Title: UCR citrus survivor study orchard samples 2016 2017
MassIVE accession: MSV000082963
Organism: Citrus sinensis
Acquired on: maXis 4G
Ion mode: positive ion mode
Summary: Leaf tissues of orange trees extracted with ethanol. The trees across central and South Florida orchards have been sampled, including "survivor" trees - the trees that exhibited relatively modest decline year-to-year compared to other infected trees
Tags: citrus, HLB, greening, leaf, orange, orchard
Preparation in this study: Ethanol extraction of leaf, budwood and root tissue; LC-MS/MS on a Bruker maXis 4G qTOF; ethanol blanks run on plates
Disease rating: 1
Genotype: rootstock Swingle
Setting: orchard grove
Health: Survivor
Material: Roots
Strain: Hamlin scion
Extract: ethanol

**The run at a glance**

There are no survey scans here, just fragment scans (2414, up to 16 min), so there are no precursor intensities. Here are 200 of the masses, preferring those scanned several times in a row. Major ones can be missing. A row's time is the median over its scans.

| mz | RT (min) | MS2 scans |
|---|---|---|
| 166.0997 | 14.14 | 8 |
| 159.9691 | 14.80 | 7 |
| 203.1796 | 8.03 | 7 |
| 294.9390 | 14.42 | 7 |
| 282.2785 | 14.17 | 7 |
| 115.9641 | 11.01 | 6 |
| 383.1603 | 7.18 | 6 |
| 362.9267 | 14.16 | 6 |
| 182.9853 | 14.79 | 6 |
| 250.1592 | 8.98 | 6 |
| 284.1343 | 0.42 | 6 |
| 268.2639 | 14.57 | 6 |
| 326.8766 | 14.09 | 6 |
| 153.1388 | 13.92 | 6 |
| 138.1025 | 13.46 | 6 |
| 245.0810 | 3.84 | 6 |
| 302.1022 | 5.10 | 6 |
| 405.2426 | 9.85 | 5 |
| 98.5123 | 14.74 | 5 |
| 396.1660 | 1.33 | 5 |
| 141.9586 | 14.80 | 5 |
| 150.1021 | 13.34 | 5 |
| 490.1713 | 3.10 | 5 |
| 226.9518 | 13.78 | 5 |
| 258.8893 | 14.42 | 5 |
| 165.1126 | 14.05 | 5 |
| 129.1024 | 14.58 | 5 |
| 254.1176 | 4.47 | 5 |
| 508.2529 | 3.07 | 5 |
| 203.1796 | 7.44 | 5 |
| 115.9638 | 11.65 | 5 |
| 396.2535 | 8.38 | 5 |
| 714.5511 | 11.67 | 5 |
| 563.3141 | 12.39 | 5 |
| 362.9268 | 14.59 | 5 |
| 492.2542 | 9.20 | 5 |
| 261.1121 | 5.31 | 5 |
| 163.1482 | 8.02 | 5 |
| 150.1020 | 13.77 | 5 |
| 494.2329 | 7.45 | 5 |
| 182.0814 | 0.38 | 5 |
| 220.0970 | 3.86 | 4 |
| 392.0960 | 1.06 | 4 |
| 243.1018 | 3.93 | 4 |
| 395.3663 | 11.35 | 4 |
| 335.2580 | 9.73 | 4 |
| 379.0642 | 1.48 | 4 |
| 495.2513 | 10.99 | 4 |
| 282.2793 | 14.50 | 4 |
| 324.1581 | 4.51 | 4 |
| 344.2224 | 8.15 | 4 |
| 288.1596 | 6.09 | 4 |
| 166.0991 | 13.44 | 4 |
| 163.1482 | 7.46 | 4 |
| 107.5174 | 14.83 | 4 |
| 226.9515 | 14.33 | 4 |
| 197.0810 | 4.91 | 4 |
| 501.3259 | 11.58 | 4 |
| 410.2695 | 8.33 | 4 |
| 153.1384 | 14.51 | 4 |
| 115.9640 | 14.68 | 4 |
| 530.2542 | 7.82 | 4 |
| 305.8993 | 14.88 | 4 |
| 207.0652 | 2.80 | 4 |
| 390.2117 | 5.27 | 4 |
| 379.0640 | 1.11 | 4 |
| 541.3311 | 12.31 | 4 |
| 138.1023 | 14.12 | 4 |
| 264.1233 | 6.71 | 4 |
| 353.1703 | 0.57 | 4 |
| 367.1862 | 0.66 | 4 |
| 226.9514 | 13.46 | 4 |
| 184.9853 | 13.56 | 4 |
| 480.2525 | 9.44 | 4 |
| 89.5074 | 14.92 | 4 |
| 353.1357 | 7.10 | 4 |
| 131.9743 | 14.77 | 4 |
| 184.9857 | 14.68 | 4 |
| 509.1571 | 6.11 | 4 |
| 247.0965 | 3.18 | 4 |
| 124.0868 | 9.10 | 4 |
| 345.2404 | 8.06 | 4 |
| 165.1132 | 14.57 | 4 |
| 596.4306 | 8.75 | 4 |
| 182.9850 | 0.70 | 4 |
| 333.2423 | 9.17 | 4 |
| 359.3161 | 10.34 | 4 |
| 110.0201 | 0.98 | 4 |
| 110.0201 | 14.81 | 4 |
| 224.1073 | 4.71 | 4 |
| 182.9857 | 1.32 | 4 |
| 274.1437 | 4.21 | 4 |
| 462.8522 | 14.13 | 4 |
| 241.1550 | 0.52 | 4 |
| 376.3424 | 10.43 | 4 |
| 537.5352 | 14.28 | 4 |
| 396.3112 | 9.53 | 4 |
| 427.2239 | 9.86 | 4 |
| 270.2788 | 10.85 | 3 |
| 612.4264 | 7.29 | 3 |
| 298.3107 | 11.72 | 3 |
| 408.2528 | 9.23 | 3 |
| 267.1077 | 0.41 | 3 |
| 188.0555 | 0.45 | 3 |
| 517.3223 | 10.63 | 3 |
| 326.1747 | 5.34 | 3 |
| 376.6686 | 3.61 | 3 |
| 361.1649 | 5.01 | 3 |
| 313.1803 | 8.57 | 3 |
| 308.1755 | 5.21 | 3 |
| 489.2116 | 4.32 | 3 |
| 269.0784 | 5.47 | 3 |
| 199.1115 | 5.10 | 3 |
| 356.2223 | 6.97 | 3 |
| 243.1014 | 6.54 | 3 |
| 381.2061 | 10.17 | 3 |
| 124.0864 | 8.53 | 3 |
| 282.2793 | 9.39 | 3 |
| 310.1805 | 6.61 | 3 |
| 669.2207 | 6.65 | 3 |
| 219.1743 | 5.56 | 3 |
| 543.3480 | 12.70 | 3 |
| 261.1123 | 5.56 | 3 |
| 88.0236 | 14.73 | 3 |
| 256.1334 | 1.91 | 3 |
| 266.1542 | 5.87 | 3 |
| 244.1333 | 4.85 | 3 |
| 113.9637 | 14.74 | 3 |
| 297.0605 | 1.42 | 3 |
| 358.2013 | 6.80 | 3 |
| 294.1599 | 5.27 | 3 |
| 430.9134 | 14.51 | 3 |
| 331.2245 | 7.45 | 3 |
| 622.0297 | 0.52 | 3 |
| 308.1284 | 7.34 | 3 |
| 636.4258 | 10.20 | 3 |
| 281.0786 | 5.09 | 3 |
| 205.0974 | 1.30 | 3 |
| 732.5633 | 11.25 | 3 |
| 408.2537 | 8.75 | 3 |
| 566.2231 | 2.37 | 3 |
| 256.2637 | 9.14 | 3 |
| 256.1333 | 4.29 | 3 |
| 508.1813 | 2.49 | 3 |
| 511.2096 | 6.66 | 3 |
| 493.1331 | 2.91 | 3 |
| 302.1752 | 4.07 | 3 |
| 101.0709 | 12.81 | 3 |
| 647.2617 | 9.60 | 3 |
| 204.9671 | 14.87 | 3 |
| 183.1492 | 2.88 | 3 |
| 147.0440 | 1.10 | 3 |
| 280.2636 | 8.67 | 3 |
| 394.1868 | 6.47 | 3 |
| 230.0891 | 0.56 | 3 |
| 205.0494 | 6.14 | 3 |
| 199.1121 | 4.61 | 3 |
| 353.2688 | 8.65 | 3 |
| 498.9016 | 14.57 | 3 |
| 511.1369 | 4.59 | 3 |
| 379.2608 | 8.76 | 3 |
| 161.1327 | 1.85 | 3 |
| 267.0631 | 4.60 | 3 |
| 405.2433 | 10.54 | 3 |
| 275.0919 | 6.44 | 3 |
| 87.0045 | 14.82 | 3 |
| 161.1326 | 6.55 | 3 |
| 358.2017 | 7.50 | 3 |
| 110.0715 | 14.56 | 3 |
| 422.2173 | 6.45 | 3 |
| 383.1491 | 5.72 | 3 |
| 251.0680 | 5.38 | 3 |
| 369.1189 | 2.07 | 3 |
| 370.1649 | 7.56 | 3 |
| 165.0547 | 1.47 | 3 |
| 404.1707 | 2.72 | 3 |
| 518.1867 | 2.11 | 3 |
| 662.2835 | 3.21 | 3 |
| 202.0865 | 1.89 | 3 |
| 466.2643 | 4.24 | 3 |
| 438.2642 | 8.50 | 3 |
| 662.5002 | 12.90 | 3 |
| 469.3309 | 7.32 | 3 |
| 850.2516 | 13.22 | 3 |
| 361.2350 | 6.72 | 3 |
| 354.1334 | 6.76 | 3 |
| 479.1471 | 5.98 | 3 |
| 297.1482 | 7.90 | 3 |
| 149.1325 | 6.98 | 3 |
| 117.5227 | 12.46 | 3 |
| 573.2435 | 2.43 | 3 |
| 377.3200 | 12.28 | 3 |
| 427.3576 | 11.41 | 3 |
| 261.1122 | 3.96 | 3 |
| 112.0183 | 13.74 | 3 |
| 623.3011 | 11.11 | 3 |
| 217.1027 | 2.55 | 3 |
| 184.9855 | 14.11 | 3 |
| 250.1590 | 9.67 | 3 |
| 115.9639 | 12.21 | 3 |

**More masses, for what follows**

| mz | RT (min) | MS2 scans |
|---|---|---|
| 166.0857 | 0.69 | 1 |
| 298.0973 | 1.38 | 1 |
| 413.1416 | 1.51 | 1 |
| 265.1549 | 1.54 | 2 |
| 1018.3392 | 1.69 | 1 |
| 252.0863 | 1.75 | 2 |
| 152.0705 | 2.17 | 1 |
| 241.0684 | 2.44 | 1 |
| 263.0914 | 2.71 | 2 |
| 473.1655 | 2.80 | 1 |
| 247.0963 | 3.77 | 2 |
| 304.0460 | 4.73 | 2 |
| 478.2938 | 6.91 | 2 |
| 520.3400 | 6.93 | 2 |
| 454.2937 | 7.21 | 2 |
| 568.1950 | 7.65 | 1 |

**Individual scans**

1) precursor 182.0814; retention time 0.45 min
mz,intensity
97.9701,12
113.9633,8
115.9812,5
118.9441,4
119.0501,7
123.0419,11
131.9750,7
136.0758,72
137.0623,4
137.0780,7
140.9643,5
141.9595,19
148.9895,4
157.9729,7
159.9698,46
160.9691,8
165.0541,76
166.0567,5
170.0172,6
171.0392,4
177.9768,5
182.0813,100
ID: Best structure, with high confidence: Tyrosine, NC(Cc1ccc(O)cc1)C(=O)O (C9H11NO3, [M+H]+). Confidence 0.91. Likely class: Carboxylic acids and derivatives.
Annotated peaks:
  182.0813 C9H12NO3+ (precursor)
  165.0541 C9H9O3+ (loss of NH3)
  136.0758 C8H10NO+ tyrosine immonium
  119.0501 C8H7O+ (loss of CH5NO2)
Structure candidates for C9H11NO3 [M+H]+, most likely first:
  Tyrosine, NC(Cc1ccc(O)cc1)C(=O)O: 0.91
  none of these: 0.09

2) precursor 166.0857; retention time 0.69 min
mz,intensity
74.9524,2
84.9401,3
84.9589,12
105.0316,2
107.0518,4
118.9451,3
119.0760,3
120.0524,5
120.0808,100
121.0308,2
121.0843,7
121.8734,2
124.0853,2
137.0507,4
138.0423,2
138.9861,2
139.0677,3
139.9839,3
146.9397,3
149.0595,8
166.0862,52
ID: [M+H]+ of C9H11NO2; best candidate, uncertain: Phenylalanine, NC(Cc1ccccc1)C(=O)O. This scan alone may not settle the call. Confidence 0.61.
Annotated peaks:
  166.0862 C9H12NO2+ (precursor)
  149.0595 C9H9O2+ (loss of NH3)
  120.0808 C8H10N+ (loss of CH2O2)
Structure candidates for C9H11NO2 [M+H]+, most likely first:
  Phenylalanine, NC(Cc1ccccc1)C(=O)O: 0.61
  none of these: 0.39

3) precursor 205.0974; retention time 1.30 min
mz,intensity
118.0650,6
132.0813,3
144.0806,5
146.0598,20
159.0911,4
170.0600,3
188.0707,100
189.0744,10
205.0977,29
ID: Tryptophan, C11H12N2O2, [M+H]+, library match (level 2). SMILES NC(Cc1c[nH]c2ccccc12)C(=O)O The isomer O=C(O)CNCc1c[nH]c2ccccc12 fits about as well. Compound class: Organoheterocyclic compounds > Indoles and derivatives.
Annotated peaks:
  205.0977 C11H13N2O2+ (precursor)
  188.0707 C11H10NO2+ (loss of NH3)
  170.0600 C11H8NO+ (loss of H2O + NH3)
  159.0911 C10H11N2+ (loss of CH2O2)
  146.0598 C9H8NO+ (loss of C2H5NO)
  144.0806 C10H10N+ (loss of CH3NO2)
  132.0813 C9H10N+ (loss of C2H3NO2)
  118.0650 C8H8N+ (loss of C3H5NO2)

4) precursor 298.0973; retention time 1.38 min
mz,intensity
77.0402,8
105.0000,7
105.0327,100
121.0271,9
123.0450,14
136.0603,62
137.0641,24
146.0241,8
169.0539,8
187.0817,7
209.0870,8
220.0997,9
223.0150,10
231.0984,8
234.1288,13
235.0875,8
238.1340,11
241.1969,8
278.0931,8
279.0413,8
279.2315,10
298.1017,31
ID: Likely 5'-methylthioadenosine, CSCC1OC(n2cnc3c(N)ncnc32)C(O)C1O (C11H15N5O3S, [M+H]+). This scan alone may not settle the call. Confidence 0.74.
Annotated peaks:
  187.0817 C6H11N4O3+ (loss of C5H5NS)
  169.0539 C6H9N4S+ (loss of C5H7NO3)
  123.0450 C7H7O2+ (loss of C4H9N5OS)
  105.0327 C7H5O+ (loss of C4H11N5O2S)
  105.0000 C3H5O2S+ (loss of C8H11N5O)
Structure candidates for C11H15N5O3S [M+H]+, most likely first:
  5'-methylthioadenosine, CSCC1OC(n2cnc3c(N)ncnc32)C(O)C1O: 0.74
  none of these: 0.26

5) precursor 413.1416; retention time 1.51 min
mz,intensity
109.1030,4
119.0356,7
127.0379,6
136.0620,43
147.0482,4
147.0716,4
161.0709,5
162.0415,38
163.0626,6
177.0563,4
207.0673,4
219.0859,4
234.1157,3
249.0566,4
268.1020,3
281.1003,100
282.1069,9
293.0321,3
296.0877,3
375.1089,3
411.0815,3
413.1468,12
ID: Level 3: C15H20N6O8 | [M+H]+ | N6-Threonylcarbamoyladenosine or isomer | CC(O)C(NC(=O)Nc1ncnc2c1ncn2C1OC(CO)C(O)C1O)C(=O)O. Compound class: Nucleosides, nucleotides, and analogues / Purine nucleosides.
Annotated peaks:
  281.1003 C10H13N6O4+ (loss of C5H8O4)
  268.1020 C9H18NO8+ (loss of C6H3N5)
  162.0415 C6H4N5O+
  136.0620 C5H6N5+

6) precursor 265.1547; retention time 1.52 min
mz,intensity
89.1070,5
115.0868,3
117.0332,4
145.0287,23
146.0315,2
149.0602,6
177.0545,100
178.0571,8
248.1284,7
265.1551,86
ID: Level 2: Feruloylputrescine | C14H20N2O3 | [M+H]+ | COc1cc(C=CC(=O)NCCCCN)ccc1O. Belongs to Phenylpropanoids and polyketides > Cinnamic acids and derivatives.
Annotated peaks:
  265.1551 C14H21N2O3+ (precursor)
  248.1284 C14H18NO3+ (loss of NH3)
  177.0545 C10H9O3+ feruloyl acylium
  149.0602 C9H9O2+ (loss of C5H12N2O)
  145.0287 C9H5O2+
  117.0332 C8H5O+ (loss of C6H16N2O2)
  115.0868 C5H11N2O+ (loss of C9H10O2)
  89.1070 C4H13N2+ (loss of C10H8O3)

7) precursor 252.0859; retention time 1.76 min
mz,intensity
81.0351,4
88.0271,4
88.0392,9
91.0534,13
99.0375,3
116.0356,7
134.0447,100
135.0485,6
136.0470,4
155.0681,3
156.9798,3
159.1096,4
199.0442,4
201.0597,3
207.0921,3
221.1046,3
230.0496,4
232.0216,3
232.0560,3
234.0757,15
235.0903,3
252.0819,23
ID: [M+H]+ of C12H13NO5; probably Phenylacetylaspartic acid, O=C(O)CC(NC(=O)Cc1ccccc1)C(=O)O or a near isomer. This scan alone may not settle the call. Confidence 0.70.
Annotated peaks:
  234.0757 C12H12NO4+ (loss of H2O)
  134.0447 C4H8NO4+ (loss of C8H6O)
  91.0534 C7H7+ (loss of C5H7NO5)
  88.0392 C3H6NO2+ (loss of C9H8O3)
Structure candidates for C12H13NO5 [M+H]+, most likely first:
  Phenylacetylaspartic acid, O=C(O)CC(NC(=O)Cc1ccccc1)C(=O)O: 0.42
  none of these: 0.58

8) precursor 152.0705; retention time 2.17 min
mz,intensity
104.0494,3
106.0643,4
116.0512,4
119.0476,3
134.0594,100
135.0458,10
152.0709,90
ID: Likely N-Methylanthranilic Acid, CNc1ccccc1C(=O)O (C8H9NO2, [M+H]+). Confidence 0.79.
Annotated peaks:
  152.0709 C8H10NO2+ (precursor)
  134.0594 C8H8NO+ (loss of H2O)
  106.0643 C7H8N+ (loss of CH2O2)
Structure candidates for C8H9NO2 [M+H]+, most likely first:
  N-Methylanthranilic Acid, CNc1ccccc1C(=O)O: 0.79
  1,3-dihydroindole-2,2-diol, OC1(O)Cc2ccccc2N1: 0.05
  none of these: 0.16

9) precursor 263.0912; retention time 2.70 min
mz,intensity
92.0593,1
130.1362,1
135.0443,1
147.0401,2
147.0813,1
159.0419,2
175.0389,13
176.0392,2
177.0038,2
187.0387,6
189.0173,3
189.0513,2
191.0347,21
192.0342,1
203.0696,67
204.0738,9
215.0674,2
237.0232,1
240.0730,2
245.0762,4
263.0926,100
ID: Tentatively Khellactone, CC1(C)Oc2ccc3ccc(=O)oc3c2C(O)C1O or a related isomer (C14H14O5, [M+H]+). This scan alone may not settle the call. Confidence 0.51.
Annotated peaks:
  263.0926 C14H15O5+ (precursor)
  203.0696 C12H11O3+ (loss of C2H4O2)
  191.0347 C10H7O4+ (loss of C4H8O)
  187.0387 C11H7O3+ (loss of C3H8O2)
  175.0389 C10H7O3+ (loss of C4H8O2)
Structure candidates for C14H14O5 [M+H]+, most likely first:
  Khellactone, CC1(C)Oc2ccc3ccc(=O)oc3c2C(O)C1O: 0.31
  CC1(C)Oc2cc3oc(=O)ccc3cc2C(O)C1O: 0.07
  none of these: 0.62

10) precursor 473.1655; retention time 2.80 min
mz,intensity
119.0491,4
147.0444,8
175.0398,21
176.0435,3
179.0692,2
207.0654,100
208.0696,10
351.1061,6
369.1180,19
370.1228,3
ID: Tentatively COc1cc(C=CC(=O)OCC2OC(OC(C)(C)C(=O)O)C(O)C(O)C2O)cc(OC)c1O or a related isomer (C21H28O12, [M+H]+). Confidence 0.52. Likely class: Cinnamic acids and derivatives.
Annotated peaks:
  369.1180 C17H21O9+ (loss of C4H8O3)
  207.0654 C11H11O4+
  175.0398 C10H7O3+
  147.0444 C9H7O2+

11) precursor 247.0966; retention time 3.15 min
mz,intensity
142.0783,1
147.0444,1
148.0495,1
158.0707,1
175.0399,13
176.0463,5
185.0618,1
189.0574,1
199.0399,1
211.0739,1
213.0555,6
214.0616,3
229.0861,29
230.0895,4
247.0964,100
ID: Marmesin, C14H14O4, [M+H]+, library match (level 2). SMILES c1(=O)ccc2cc3c(cc2o1)OC(C(C)(C)O)C3 The isomer Aegelinol (CC1(C)Oc2cc3oc(=O)ccc3cc2CC1O) fits about as well. Belongs to Coumarins and derivatives.
Annotated peaks:
  247.0964 C14H15O4+ (precursor)
  229.0861 C14H13O3+ (loss of H2O)
  213.0555 C13H9O3+
  175.0399 C10H7O3+ (loss of C4H8O)
  147.0444 C9H7O2+ (loss of C5H8O2)

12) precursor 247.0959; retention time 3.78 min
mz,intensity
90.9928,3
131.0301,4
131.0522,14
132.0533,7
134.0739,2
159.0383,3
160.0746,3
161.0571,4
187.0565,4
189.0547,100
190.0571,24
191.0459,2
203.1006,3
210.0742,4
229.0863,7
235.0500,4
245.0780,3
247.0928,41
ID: [M+H]+ of C14H14O4; best candidate, uncertain: Diallyl phthalate, C=CCOC(=O)c1ccccc1C(=O)OCC=C. This scan alone may not settle the call. Confidence 0.51.
Annotated peaks:
  229.0863 C14H13O3+ (loss of H2O)
  189.0547 C11H9O3+ (loss of C3H6O)
Structure candidates for C14H14O4 [M+H]+, most likely first:
  Diallyl phthalate, C=CCOC(=O)c1ccccc1C(=O)OCC=C: 0.51
  none of these: 0.49

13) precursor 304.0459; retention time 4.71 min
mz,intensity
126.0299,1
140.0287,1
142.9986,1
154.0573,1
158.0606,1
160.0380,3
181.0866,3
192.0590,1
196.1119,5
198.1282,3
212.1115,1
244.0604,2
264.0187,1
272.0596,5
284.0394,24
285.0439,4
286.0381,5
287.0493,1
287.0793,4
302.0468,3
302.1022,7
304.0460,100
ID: [M+H]+ of C12H9ClF3N3O; best candidate, uncertain: Norflurazon, CNc1cnn(-c2cccc(C(F)(F)F)c2)c(=O)c1Cl.

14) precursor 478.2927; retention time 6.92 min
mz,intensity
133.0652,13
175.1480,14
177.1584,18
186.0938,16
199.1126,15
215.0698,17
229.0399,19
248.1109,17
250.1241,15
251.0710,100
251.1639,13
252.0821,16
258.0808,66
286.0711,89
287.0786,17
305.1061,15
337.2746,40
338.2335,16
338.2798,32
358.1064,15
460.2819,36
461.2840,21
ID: Level 3: LPE 18:2 | C23H44NO7P | [M+H]+.
Annotated peaks:
  460.2819 C23H43NO6P+ (loss of H2O)
  338.2335 C19H32NO4+
  337.2746 C21H37O3+ (loss of C2H8NO4P)
  251.1639 C15H23O3+
  215.0698 C13H11O3+
  199.1126 C14H15O+
  175.1480 C13H19+
  133.0652 C9H9O+

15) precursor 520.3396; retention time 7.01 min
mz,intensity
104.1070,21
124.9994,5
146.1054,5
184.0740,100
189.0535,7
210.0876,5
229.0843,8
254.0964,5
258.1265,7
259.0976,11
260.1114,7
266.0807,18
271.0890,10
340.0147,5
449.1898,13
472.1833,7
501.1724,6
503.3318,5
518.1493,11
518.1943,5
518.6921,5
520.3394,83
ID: [M+H]+ of LPC 18:2, C26H50NO7P (rule-based lipid annotation).
Annotated peaks:
  520.3394 C26H51NO7P+ (precursor)
  259.0976 C15H15O4+
  229.0843 C7H18O6P+
  184.0740 C5H15NO4P+
  124.9994 C2H6O4P+
  104.1070 C5H14NO+

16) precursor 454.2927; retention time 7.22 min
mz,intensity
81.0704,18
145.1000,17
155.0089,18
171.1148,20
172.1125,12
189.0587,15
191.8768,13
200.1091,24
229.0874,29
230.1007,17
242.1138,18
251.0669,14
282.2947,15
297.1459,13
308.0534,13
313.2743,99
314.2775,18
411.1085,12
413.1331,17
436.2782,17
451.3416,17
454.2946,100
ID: [M+H]+ of LPE 16:0, C21H44NO7P (rule-based lipid annotation).
Annotated peaks:
  454.2946 C21H45NO7P+ (precursor)
  313.2743 C19H37O3+ (loss of C2H8NO4P)
  297.1459 C12H26O6P+ (loss of C9H19NO)
  172.1125 C12H14N+
  81.0704 C6H9+

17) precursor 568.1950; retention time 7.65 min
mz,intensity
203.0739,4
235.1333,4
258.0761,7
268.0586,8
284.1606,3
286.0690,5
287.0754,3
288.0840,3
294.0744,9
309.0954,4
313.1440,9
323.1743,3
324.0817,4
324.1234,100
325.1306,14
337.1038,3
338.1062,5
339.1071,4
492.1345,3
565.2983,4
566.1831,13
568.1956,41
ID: [M+H]+ of C33H29NO8; best candidate, uncertain: Cn1c2c(OC3c4c(ccc5ccc(=O)oc45)OC(C)(C)C3O)cccc2c(=O)c2c(O)cc3c(c21)C=CC(C)(C)O3. Confidence 0.59. Likely class: Quinolines and derivatives.
Annotated peaks:
  568.1956 C33H30NO8+ (precursor)
  325.1306 C19H19NO4+•
  324.1234 C19H18NO4+
  313.1440 C19H21O4+
  258.0761 C14H12NO4+
Structure candidates for C33H29NO8 [M+H]+, most likely first:
  Cn1c2c(OC3c4c(ccc5ccc(=O)oc45)OC(C)(C)C3O)cccc2c(=O)c2c(O)cc3c(c21)C=CC(C)(C)O3: 0.59
  none of these: 0.41

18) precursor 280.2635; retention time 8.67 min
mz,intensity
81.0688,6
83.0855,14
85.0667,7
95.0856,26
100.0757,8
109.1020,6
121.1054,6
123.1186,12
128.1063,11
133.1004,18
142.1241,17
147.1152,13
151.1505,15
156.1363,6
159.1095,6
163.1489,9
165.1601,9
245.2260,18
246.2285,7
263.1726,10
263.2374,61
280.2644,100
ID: Probably FA 18:2 amide, C18H33NO, as [M+H]+. Confidence 0.79.
Annotated peaks:
  280.2644 C18H34NO+ (precursor)
  263.2374 C18H31O+ (loss of NH3)
  245.2260 C18H29+ (loss of H2O + NH3)
  163.1489 C12H19+ (loss of C6H15NO)
  133.1004 C10H13+
  128.1063 C7H14NO+ (loss of C11H20)
  109.1020 C8H13+ (loss of C10H21NO)
  100.0757 C5H10NO+ (loss of C13H24)
  95.0856 C7H11+ (loss of C11H23NO)
  83.0855 C6H11+ (loss of C12H23NO)

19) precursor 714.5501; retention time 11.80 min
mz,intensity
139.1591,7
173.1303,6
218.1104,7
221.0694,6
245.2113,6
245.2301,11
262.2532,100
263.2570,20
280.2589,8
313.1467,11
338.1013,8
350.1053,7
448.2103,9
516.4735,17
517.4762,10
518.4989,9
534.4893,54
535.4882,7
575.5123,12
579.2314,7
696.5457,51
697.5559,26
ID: Tentatively the lipid HexCer 34:2;O3 (C40H75NO9, [M+H]+). This scan alone may not settle the call. Confidence 0.69.
Annotated peaks:
  535.4882 C38H63O+
  534.4893 C34H64NO3+ (loss of C6H12O6)
  517.4762 C38H61+
  262.2532 C18H32N+
  245.2113 C14H29O3+

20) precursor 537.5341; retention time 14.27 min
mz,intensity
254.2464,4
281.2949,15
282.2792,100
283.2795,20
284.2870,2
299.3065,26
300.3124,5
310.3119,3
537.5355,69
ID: Tentatively N-[2-(hexadecanoylamino)ethyl]hexadecanamide, CCCCCCCCCCCCCCCC(=O)NCCNC(=O)CCCCCCCCCCCCCCC or a related isomer (C34H68N2O2, [M+H]+). Confidence 0.67. Likely class: Fatty Acyls.
Annotated peaks:
  537.5355 C34H69N2O2+ (precursor)
  299.3065 C18H39N2O+
  282.2792 C18H36NO+
  281.2949 C18H37N2+

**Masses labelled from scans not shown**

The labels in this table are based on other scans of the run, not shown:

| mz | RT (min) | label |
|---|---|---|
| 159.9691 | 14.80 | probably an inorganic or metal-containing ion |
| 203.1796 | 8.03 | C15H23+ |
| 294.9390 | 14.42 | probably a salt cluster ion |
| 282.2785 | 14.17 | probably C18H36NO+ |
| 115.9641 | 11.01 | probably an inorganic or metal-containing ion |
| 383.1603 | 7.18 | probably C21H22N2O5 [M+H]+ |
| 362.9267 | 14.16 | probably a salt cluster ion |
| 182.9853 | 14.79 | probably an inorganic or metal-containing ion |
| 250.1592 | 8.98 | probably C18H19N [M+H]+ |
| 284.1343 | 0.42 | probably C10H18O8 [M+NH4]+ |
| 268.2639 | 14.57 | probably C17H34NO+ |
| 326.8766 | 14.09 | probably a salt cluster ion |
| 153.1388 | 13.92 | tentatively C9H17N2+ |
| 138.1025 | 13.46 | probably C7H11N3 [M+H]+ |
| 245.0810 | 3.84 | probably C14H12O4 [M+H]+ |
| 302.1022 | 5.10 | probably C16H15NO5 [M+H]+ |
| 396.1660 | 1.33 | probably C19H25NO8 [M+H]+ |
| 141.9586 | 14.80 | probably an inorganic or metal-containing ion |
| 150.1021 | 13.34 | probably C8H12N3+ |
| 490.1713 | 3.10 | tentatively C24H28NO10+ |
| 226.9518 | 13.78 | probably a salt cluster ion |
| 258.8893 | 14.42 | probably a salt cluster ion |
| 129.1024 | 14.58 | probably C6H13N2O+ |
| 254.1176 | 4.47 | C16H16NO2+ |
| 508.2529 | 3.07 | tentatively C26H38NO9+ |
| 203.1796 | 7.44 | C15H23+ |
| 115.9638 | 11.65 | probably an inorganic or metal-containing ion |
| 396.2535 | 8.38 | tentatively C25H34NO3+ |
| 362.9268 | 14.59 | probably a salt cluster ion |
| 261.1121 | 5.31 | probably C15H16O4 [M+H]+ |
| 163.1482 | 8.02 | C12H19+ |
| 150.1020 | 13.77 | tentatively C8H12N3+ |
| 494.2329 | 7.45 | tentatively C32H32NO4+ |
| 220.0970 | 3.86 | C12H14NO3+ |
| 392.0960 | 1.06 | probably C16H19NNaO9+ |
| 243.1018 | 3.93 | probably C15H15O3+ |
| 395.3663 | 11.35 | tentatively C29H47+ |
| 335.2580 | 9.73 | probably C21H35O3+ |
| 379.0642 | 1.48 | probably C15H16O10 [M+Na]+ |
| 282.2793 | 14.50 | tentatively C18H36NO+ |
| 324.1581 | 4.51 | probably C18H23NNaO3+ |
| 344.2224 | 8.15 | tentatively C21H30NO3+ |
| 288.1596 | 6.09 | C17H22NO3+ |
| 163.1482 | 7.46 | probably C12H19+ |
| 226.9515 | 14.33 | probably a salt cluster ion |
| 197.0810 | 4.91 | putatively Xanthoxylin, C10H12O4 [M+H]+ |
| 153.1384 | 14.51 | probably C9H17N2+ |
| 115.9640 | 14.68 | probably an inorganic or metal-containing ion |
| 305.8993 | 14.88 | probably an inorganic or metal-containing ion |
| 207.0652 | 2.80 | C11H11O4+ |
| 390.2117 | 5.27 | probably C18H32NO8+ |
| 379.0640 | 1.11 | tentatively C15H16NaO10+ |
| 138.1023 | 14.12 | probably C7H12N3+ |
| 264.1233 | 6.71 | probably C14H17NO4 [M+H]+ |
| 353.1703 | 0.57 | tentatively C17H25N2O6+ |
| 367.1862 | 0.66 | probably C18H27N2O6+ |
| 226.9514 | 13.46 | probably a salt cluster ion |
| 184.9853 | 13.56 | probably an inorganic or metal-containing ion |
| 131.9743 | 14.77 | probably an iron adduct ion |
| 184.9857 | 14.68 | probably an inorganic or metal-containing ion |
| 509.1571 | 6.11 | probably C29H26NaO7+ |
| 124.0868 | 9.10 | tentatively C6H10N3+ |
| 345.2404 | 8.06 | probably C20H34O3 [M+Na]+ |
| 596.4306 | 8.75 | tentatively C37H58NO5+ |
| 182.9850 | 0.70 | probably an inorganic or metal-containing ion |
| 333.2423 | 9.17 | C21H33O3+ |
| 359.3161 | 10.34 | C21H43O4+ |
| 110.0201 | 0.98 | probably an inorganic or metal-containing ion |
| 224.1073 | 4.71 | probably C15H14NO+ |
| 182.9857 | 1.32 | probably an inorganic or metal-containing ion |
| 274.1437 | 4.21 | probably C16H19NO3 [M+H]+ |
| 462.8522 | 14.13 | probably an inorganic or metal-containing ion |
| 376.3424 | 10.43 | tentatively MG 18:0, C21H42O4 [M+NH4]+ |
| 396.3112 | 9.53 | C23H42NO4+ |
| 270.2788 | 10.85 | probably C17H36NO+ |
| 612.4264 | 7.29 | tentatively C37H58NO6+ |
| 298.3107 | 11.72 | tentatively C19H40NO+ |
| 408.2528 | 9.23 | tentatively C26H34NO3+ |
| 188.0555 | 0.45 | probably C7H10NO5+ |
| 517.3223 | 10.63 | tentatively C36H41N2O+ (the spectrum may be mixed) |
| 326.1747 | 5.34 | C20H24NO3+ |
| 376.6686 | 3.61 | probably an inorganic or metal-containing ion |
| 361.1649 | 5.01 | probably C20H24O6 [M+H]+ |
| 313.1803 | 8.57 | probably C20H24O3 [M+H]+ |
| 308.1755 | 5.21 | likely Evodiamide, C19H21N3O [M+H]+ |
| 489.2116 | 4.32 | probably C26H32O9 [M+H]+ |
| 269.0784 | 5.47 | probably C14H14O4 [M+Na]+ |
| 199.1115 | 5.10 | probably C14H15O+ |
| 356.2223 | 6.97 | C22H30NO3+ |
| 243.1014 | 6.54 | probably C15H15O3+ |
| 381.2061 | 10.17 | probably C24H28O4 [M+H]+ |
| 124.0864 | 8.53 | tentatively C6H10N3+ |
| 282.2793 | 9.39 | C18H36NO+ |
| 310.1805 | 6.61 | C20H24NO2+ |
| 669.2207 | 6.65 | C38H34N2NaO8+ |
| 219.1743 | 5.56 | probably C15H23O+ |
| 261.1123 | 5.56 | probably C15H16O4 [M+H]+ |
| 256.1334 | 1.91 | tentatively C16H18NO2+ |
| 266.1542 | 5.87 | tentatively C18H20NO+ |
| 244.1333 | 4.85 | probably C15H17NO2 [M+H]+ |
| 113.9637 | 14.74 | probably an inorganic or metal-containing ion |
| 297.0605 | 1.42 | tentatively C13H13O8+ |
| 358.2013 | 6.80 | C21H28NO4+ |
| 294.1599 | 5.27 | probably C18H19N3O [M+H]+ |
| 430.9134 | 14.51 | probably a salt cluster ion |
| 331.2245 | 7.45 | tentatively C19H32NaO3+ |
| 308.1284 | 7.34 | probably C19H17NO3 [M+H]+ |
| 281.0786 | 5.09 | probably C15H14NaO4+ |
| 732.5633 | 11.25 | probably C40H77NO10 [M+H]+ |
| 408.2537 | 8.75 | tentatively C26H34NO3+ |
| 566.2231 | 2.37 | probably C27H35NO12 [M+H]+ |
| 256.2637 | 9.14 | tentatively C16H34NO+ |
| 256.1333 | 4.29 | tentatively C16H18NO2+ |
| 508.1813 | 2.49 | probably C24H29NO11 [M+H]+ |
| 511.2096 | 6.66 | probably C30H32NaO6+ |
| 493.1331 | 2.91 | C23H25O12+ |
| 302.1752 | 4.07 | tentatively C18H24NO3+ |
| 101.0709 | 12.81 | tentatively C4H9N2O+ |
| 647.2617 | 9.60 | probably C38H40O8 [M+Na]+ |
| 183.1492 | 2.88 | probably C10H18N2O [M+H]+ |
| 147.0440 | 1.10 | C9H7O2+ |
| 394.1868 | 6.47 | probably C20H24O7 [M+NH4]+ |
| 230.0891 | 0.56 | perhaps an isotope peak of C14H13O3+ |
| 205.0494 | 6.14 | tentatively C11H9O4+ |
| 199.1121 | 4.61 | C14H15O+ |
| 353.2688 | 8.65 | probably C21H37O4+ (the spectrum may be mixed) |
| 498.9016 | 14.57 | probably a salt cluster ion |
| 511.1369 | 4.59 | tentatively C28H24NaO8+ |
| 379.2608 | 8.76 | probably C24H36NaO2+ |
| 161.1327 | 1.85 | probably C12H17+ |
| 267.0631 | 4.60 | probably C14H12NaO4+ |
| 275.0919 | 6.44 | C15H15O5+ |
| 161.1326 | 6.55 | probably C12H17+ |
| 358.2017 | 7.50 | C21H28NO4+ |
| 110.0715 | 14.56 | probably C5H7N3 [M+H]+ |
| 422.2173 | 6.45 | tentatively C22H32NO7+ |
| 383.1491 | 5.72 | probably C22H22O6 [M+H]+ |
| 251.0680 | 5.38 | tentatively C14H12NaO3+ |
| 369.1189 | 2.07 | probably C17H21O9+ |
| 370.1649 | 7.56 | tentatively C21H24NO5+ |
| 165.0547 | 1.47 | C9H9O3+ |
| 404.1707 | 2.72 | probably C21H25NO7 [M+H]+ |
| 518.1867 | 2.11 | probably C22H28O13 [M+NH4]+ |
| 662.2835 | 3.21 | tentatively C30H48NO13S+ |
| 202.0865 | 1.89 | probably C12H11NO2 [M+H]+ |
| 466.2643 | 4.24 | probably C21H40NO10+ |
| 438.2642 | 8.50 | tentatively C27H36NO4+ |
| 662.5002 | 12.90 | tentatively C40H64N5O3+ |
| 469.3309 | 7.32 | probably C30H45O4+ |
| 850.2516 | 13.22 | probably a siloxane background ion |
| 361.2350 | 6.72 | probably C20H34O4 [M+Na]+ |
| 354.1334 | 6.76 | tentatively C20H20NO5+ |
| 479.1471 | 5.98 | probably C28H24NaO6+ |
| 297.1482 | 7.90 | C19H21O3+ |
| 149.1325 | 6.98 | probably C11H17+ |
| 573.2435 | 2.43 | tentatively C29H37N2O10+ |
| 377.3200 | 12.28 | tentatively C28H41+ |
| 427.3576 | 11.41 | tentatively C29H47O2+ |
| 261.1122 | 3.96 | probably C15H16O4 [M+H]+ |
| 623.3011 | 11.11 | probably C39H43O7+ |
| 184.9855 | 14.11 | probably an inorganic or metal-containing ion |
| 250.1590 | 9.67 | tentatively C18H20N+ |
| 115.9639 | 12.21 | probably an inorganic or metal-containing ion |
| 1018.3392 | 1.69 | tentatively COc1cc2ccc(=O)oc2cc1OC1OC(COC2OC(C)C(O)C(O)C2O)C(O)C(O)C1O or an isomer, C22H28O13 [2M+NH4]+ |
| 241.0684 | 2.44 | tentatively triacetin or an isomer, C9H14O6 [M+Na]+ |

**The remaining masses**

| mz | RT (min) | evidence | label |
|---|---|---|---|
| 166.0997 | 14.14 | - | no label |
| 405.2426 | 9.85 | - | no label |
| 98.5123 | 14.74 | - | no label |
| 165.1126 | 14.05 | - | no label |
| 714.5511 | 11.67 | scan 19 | tentatively HexCer 34:2;O3, C40H75NO9 [M+H]+ |
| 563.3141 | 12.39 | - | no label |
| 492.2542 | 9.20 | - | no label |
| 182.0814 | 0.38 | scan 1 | Tyrosine, C9H11NO3 [M+H]+ |
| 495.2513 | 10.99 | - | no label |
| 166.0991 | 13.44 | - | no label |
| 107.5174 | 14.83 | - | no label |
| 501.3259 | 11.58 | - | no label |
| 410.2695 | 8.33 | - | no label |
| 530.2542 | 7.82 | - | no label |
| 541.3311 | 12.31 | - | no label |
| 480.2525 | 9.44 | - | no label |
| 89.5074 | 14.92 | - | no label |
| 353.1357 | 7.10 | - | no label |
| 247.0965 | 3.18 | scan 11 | putatively Marmesin or an isomer, C14H14O4 [M+H]+ |
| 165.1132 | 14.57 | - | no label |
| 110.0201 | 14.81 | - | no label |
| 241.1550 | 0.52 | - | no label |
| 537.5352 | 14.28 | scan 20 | tentatively N-[2-(hexadecanoylamino)ethyl]hexadecanamide or an isomer, C34H68N2O2 [M+H]+, usually a lab contaminant |
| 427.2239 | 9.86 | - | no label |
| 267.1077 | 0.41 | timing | probably [M+H]+ of the molecule that gives 284.1343 (C10H18O8) |
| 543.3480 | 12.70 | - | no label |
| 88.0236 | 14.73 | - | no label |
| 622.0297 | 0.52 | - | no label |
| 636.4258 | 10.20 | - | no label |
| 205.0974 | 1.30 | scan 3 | putatively Tryptophan or an isomer, C11H12N2O2 [M+H]+ |
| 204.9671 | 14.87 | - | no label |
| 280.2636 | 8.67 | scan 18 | likely FA 18:2 amide, C18H33NO [M+H]+ |
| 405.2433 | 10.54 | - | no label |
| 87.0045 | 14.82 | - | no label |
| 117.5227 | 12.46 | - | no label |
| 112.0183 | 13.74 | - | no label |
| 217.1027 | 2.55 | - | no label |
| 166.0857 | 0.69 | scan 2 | tentatively Phenylalanine, C9H11NO2 [M+H]+ |
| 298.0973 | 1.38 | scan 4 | likely 5'-methylthioadenosine, C11H15N5O3S [M+H]+ |
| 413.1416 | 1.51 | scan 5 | tentatively N6-Threonylcarbamoyladenosine or an isomer, C15H20N6O8 [M+H]+ |
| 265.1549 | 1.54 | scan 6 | putatively Feruloylputrescine, C14H20N2O3 [M+H]+ |
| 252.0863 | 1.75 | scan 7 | likely Phenylacetylaspartic acid or an isomer, C12H13NO5 [M+H]+ |
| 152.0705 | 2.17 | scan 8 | likely N-Methylanthranilic Acid, C8H9NO2 [M+H]+ |
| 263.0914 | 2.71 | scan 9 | tentatively Khellactone or an isomer, C14H14O5 [M+H]+ |
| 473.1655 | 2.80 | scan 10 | tentatively COc1cc(C=CC(=O)OCC2OC(OC(C)(C)C(=O)O)C(O)C(O)C2O)cc(OC)c1O or an isomer, C21H28O12 [M+H]+ |
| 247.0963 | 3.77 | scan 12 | tentatively Diallyl phthalate, C14H14O4 [M+H]+, usually a lab contaminant |
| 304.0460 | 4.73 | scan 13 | tentatively Norflurazon, C12H9ClF3N3O [M+H]+ |
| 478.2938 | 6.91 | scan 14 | LPE 18:2, C23H44NO7P [M+H]+ |
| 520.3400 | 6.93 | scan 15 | LPC 18:2, C26H50NO7P [M+H]+ |
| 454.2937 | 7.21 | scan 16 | LPE 16:0, C21H44NO7P [M+H]+ |
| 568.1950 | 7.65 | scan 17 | tentatively Cn1c2c(OC3c4c(ccc5ccc(=O)oc45)OC(C)(C)C3O)cccc2c(=O)c2c(O)cc3c(c21)C=CC(C)(C)O3, C33H29NO8 [M+H]+ |

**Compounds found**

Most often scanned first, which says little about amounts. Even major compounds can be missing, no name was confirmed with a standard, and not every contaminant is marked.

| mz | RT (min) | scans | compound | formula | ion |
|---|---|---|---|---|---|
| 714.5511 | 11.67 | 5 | tentatively HexCer 34:2;O3 | C40H75NO9 | [M+H]+ |
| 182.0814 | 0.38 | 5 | Tyrosine | C9H11NO3 | [M+H]+ |
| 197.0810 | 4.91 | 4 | putatively Xanthoxylin | C10H12O4 | [M+H]+ |
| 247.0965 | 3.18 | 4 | putatively Marmesin or an isomer | C14H14O4 | [M+H]+ |
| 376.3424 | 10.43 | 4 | tentatively MG 18:0 | C21H42O4 | [M+NH4]+ |
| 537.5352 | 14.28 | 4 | tentatively N-[2-(hexadecanoylamino)ethyl]hexadecanamide or an isomer, usually a lab contaminant | C34H68N2O2 | [M+H]+ |
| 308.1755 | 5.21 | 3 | likely Evodiamide | C19H21N3O | [M+H]+ |
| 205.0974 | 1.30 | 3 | putatively Tryptophan or an isomer | C11H12N2O2 | [M+H]+ |
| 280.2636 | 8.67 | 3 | likely FA 18:2 amide | C18H33NO | [M+H]+ |
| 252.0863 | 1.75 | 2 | likely Phenylacetylaspartic acid or an isomer | C12H13NO5 | [M+H]+ |
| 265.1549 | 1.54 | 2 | putatively Feruloylputrescine | C14H20N2O3 | [M+H]+ |
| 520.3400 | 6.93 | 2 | LPC 18:2 | C26H50NO7P | [M+H]+ |
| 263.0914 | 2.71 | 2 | tentatively Khellactone or an isomer | C14H14O5 | [M+H]+ |
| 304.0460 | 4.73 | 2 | tentatively Norflurazon | C12H9ClF3N3O | [M+H]+ |
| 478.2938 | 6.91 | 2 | LPE 18:2 | C23H44NO7P | [M+H]+ |
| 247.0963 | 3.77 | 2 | tentatively Diallyl phthalate, usually a lab contaminant | C14H14O4 | [M+H]+ |
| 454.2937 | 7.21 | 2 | LPE 16:0 | C21H44NO7P | [M+H]+ |
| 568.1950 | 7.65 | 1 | tentatively Cn1c2c(OC3c4c(ccc5ccc(=O)oc45)OC(C)(C)C3O)cccc2c(=O)c2c(O)cc3c(c21)C=CC(C)(C)O3 | C33H29NO8 | [M+H]+ |
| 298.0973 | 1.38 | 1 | likely 5'-methylthioadenosine | C11H15N5O3S | [M+H]+ |
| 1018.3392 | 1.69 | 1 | tentatively COc1cc2ccc(=O)oc2cc1OC1OC(COC2OC(C)C(O)C(O)C2O)C(O)C(O)C1O or an isomer | C22H28O13 | [2M+NH4]+ |
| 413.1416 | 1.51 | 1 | tentatively N6-Threonylcarbamoyladenosine or an isomer | C15H20N6O8 | [M+H]+ |
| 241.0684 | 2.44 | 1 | tentatively triacetin or an isomer | C9H14O6 | [M+Na]+ |
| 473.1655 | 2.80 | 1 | tentatively COc1cc(C=CC(=O)OCC2OC(OC(C)(C)C(=O)O)C(O)C(O)C2O)cc(OC)c1O or an isomer | C21H28O12 | [M+H]+ |
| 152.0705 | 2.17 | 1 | likely N-Methylanthranilic Acid | C8H9NO2 | [M+H]+ |
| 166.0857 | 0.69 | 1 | tentatively Phenylalanine | C9H11NO2 | [M+H]+ |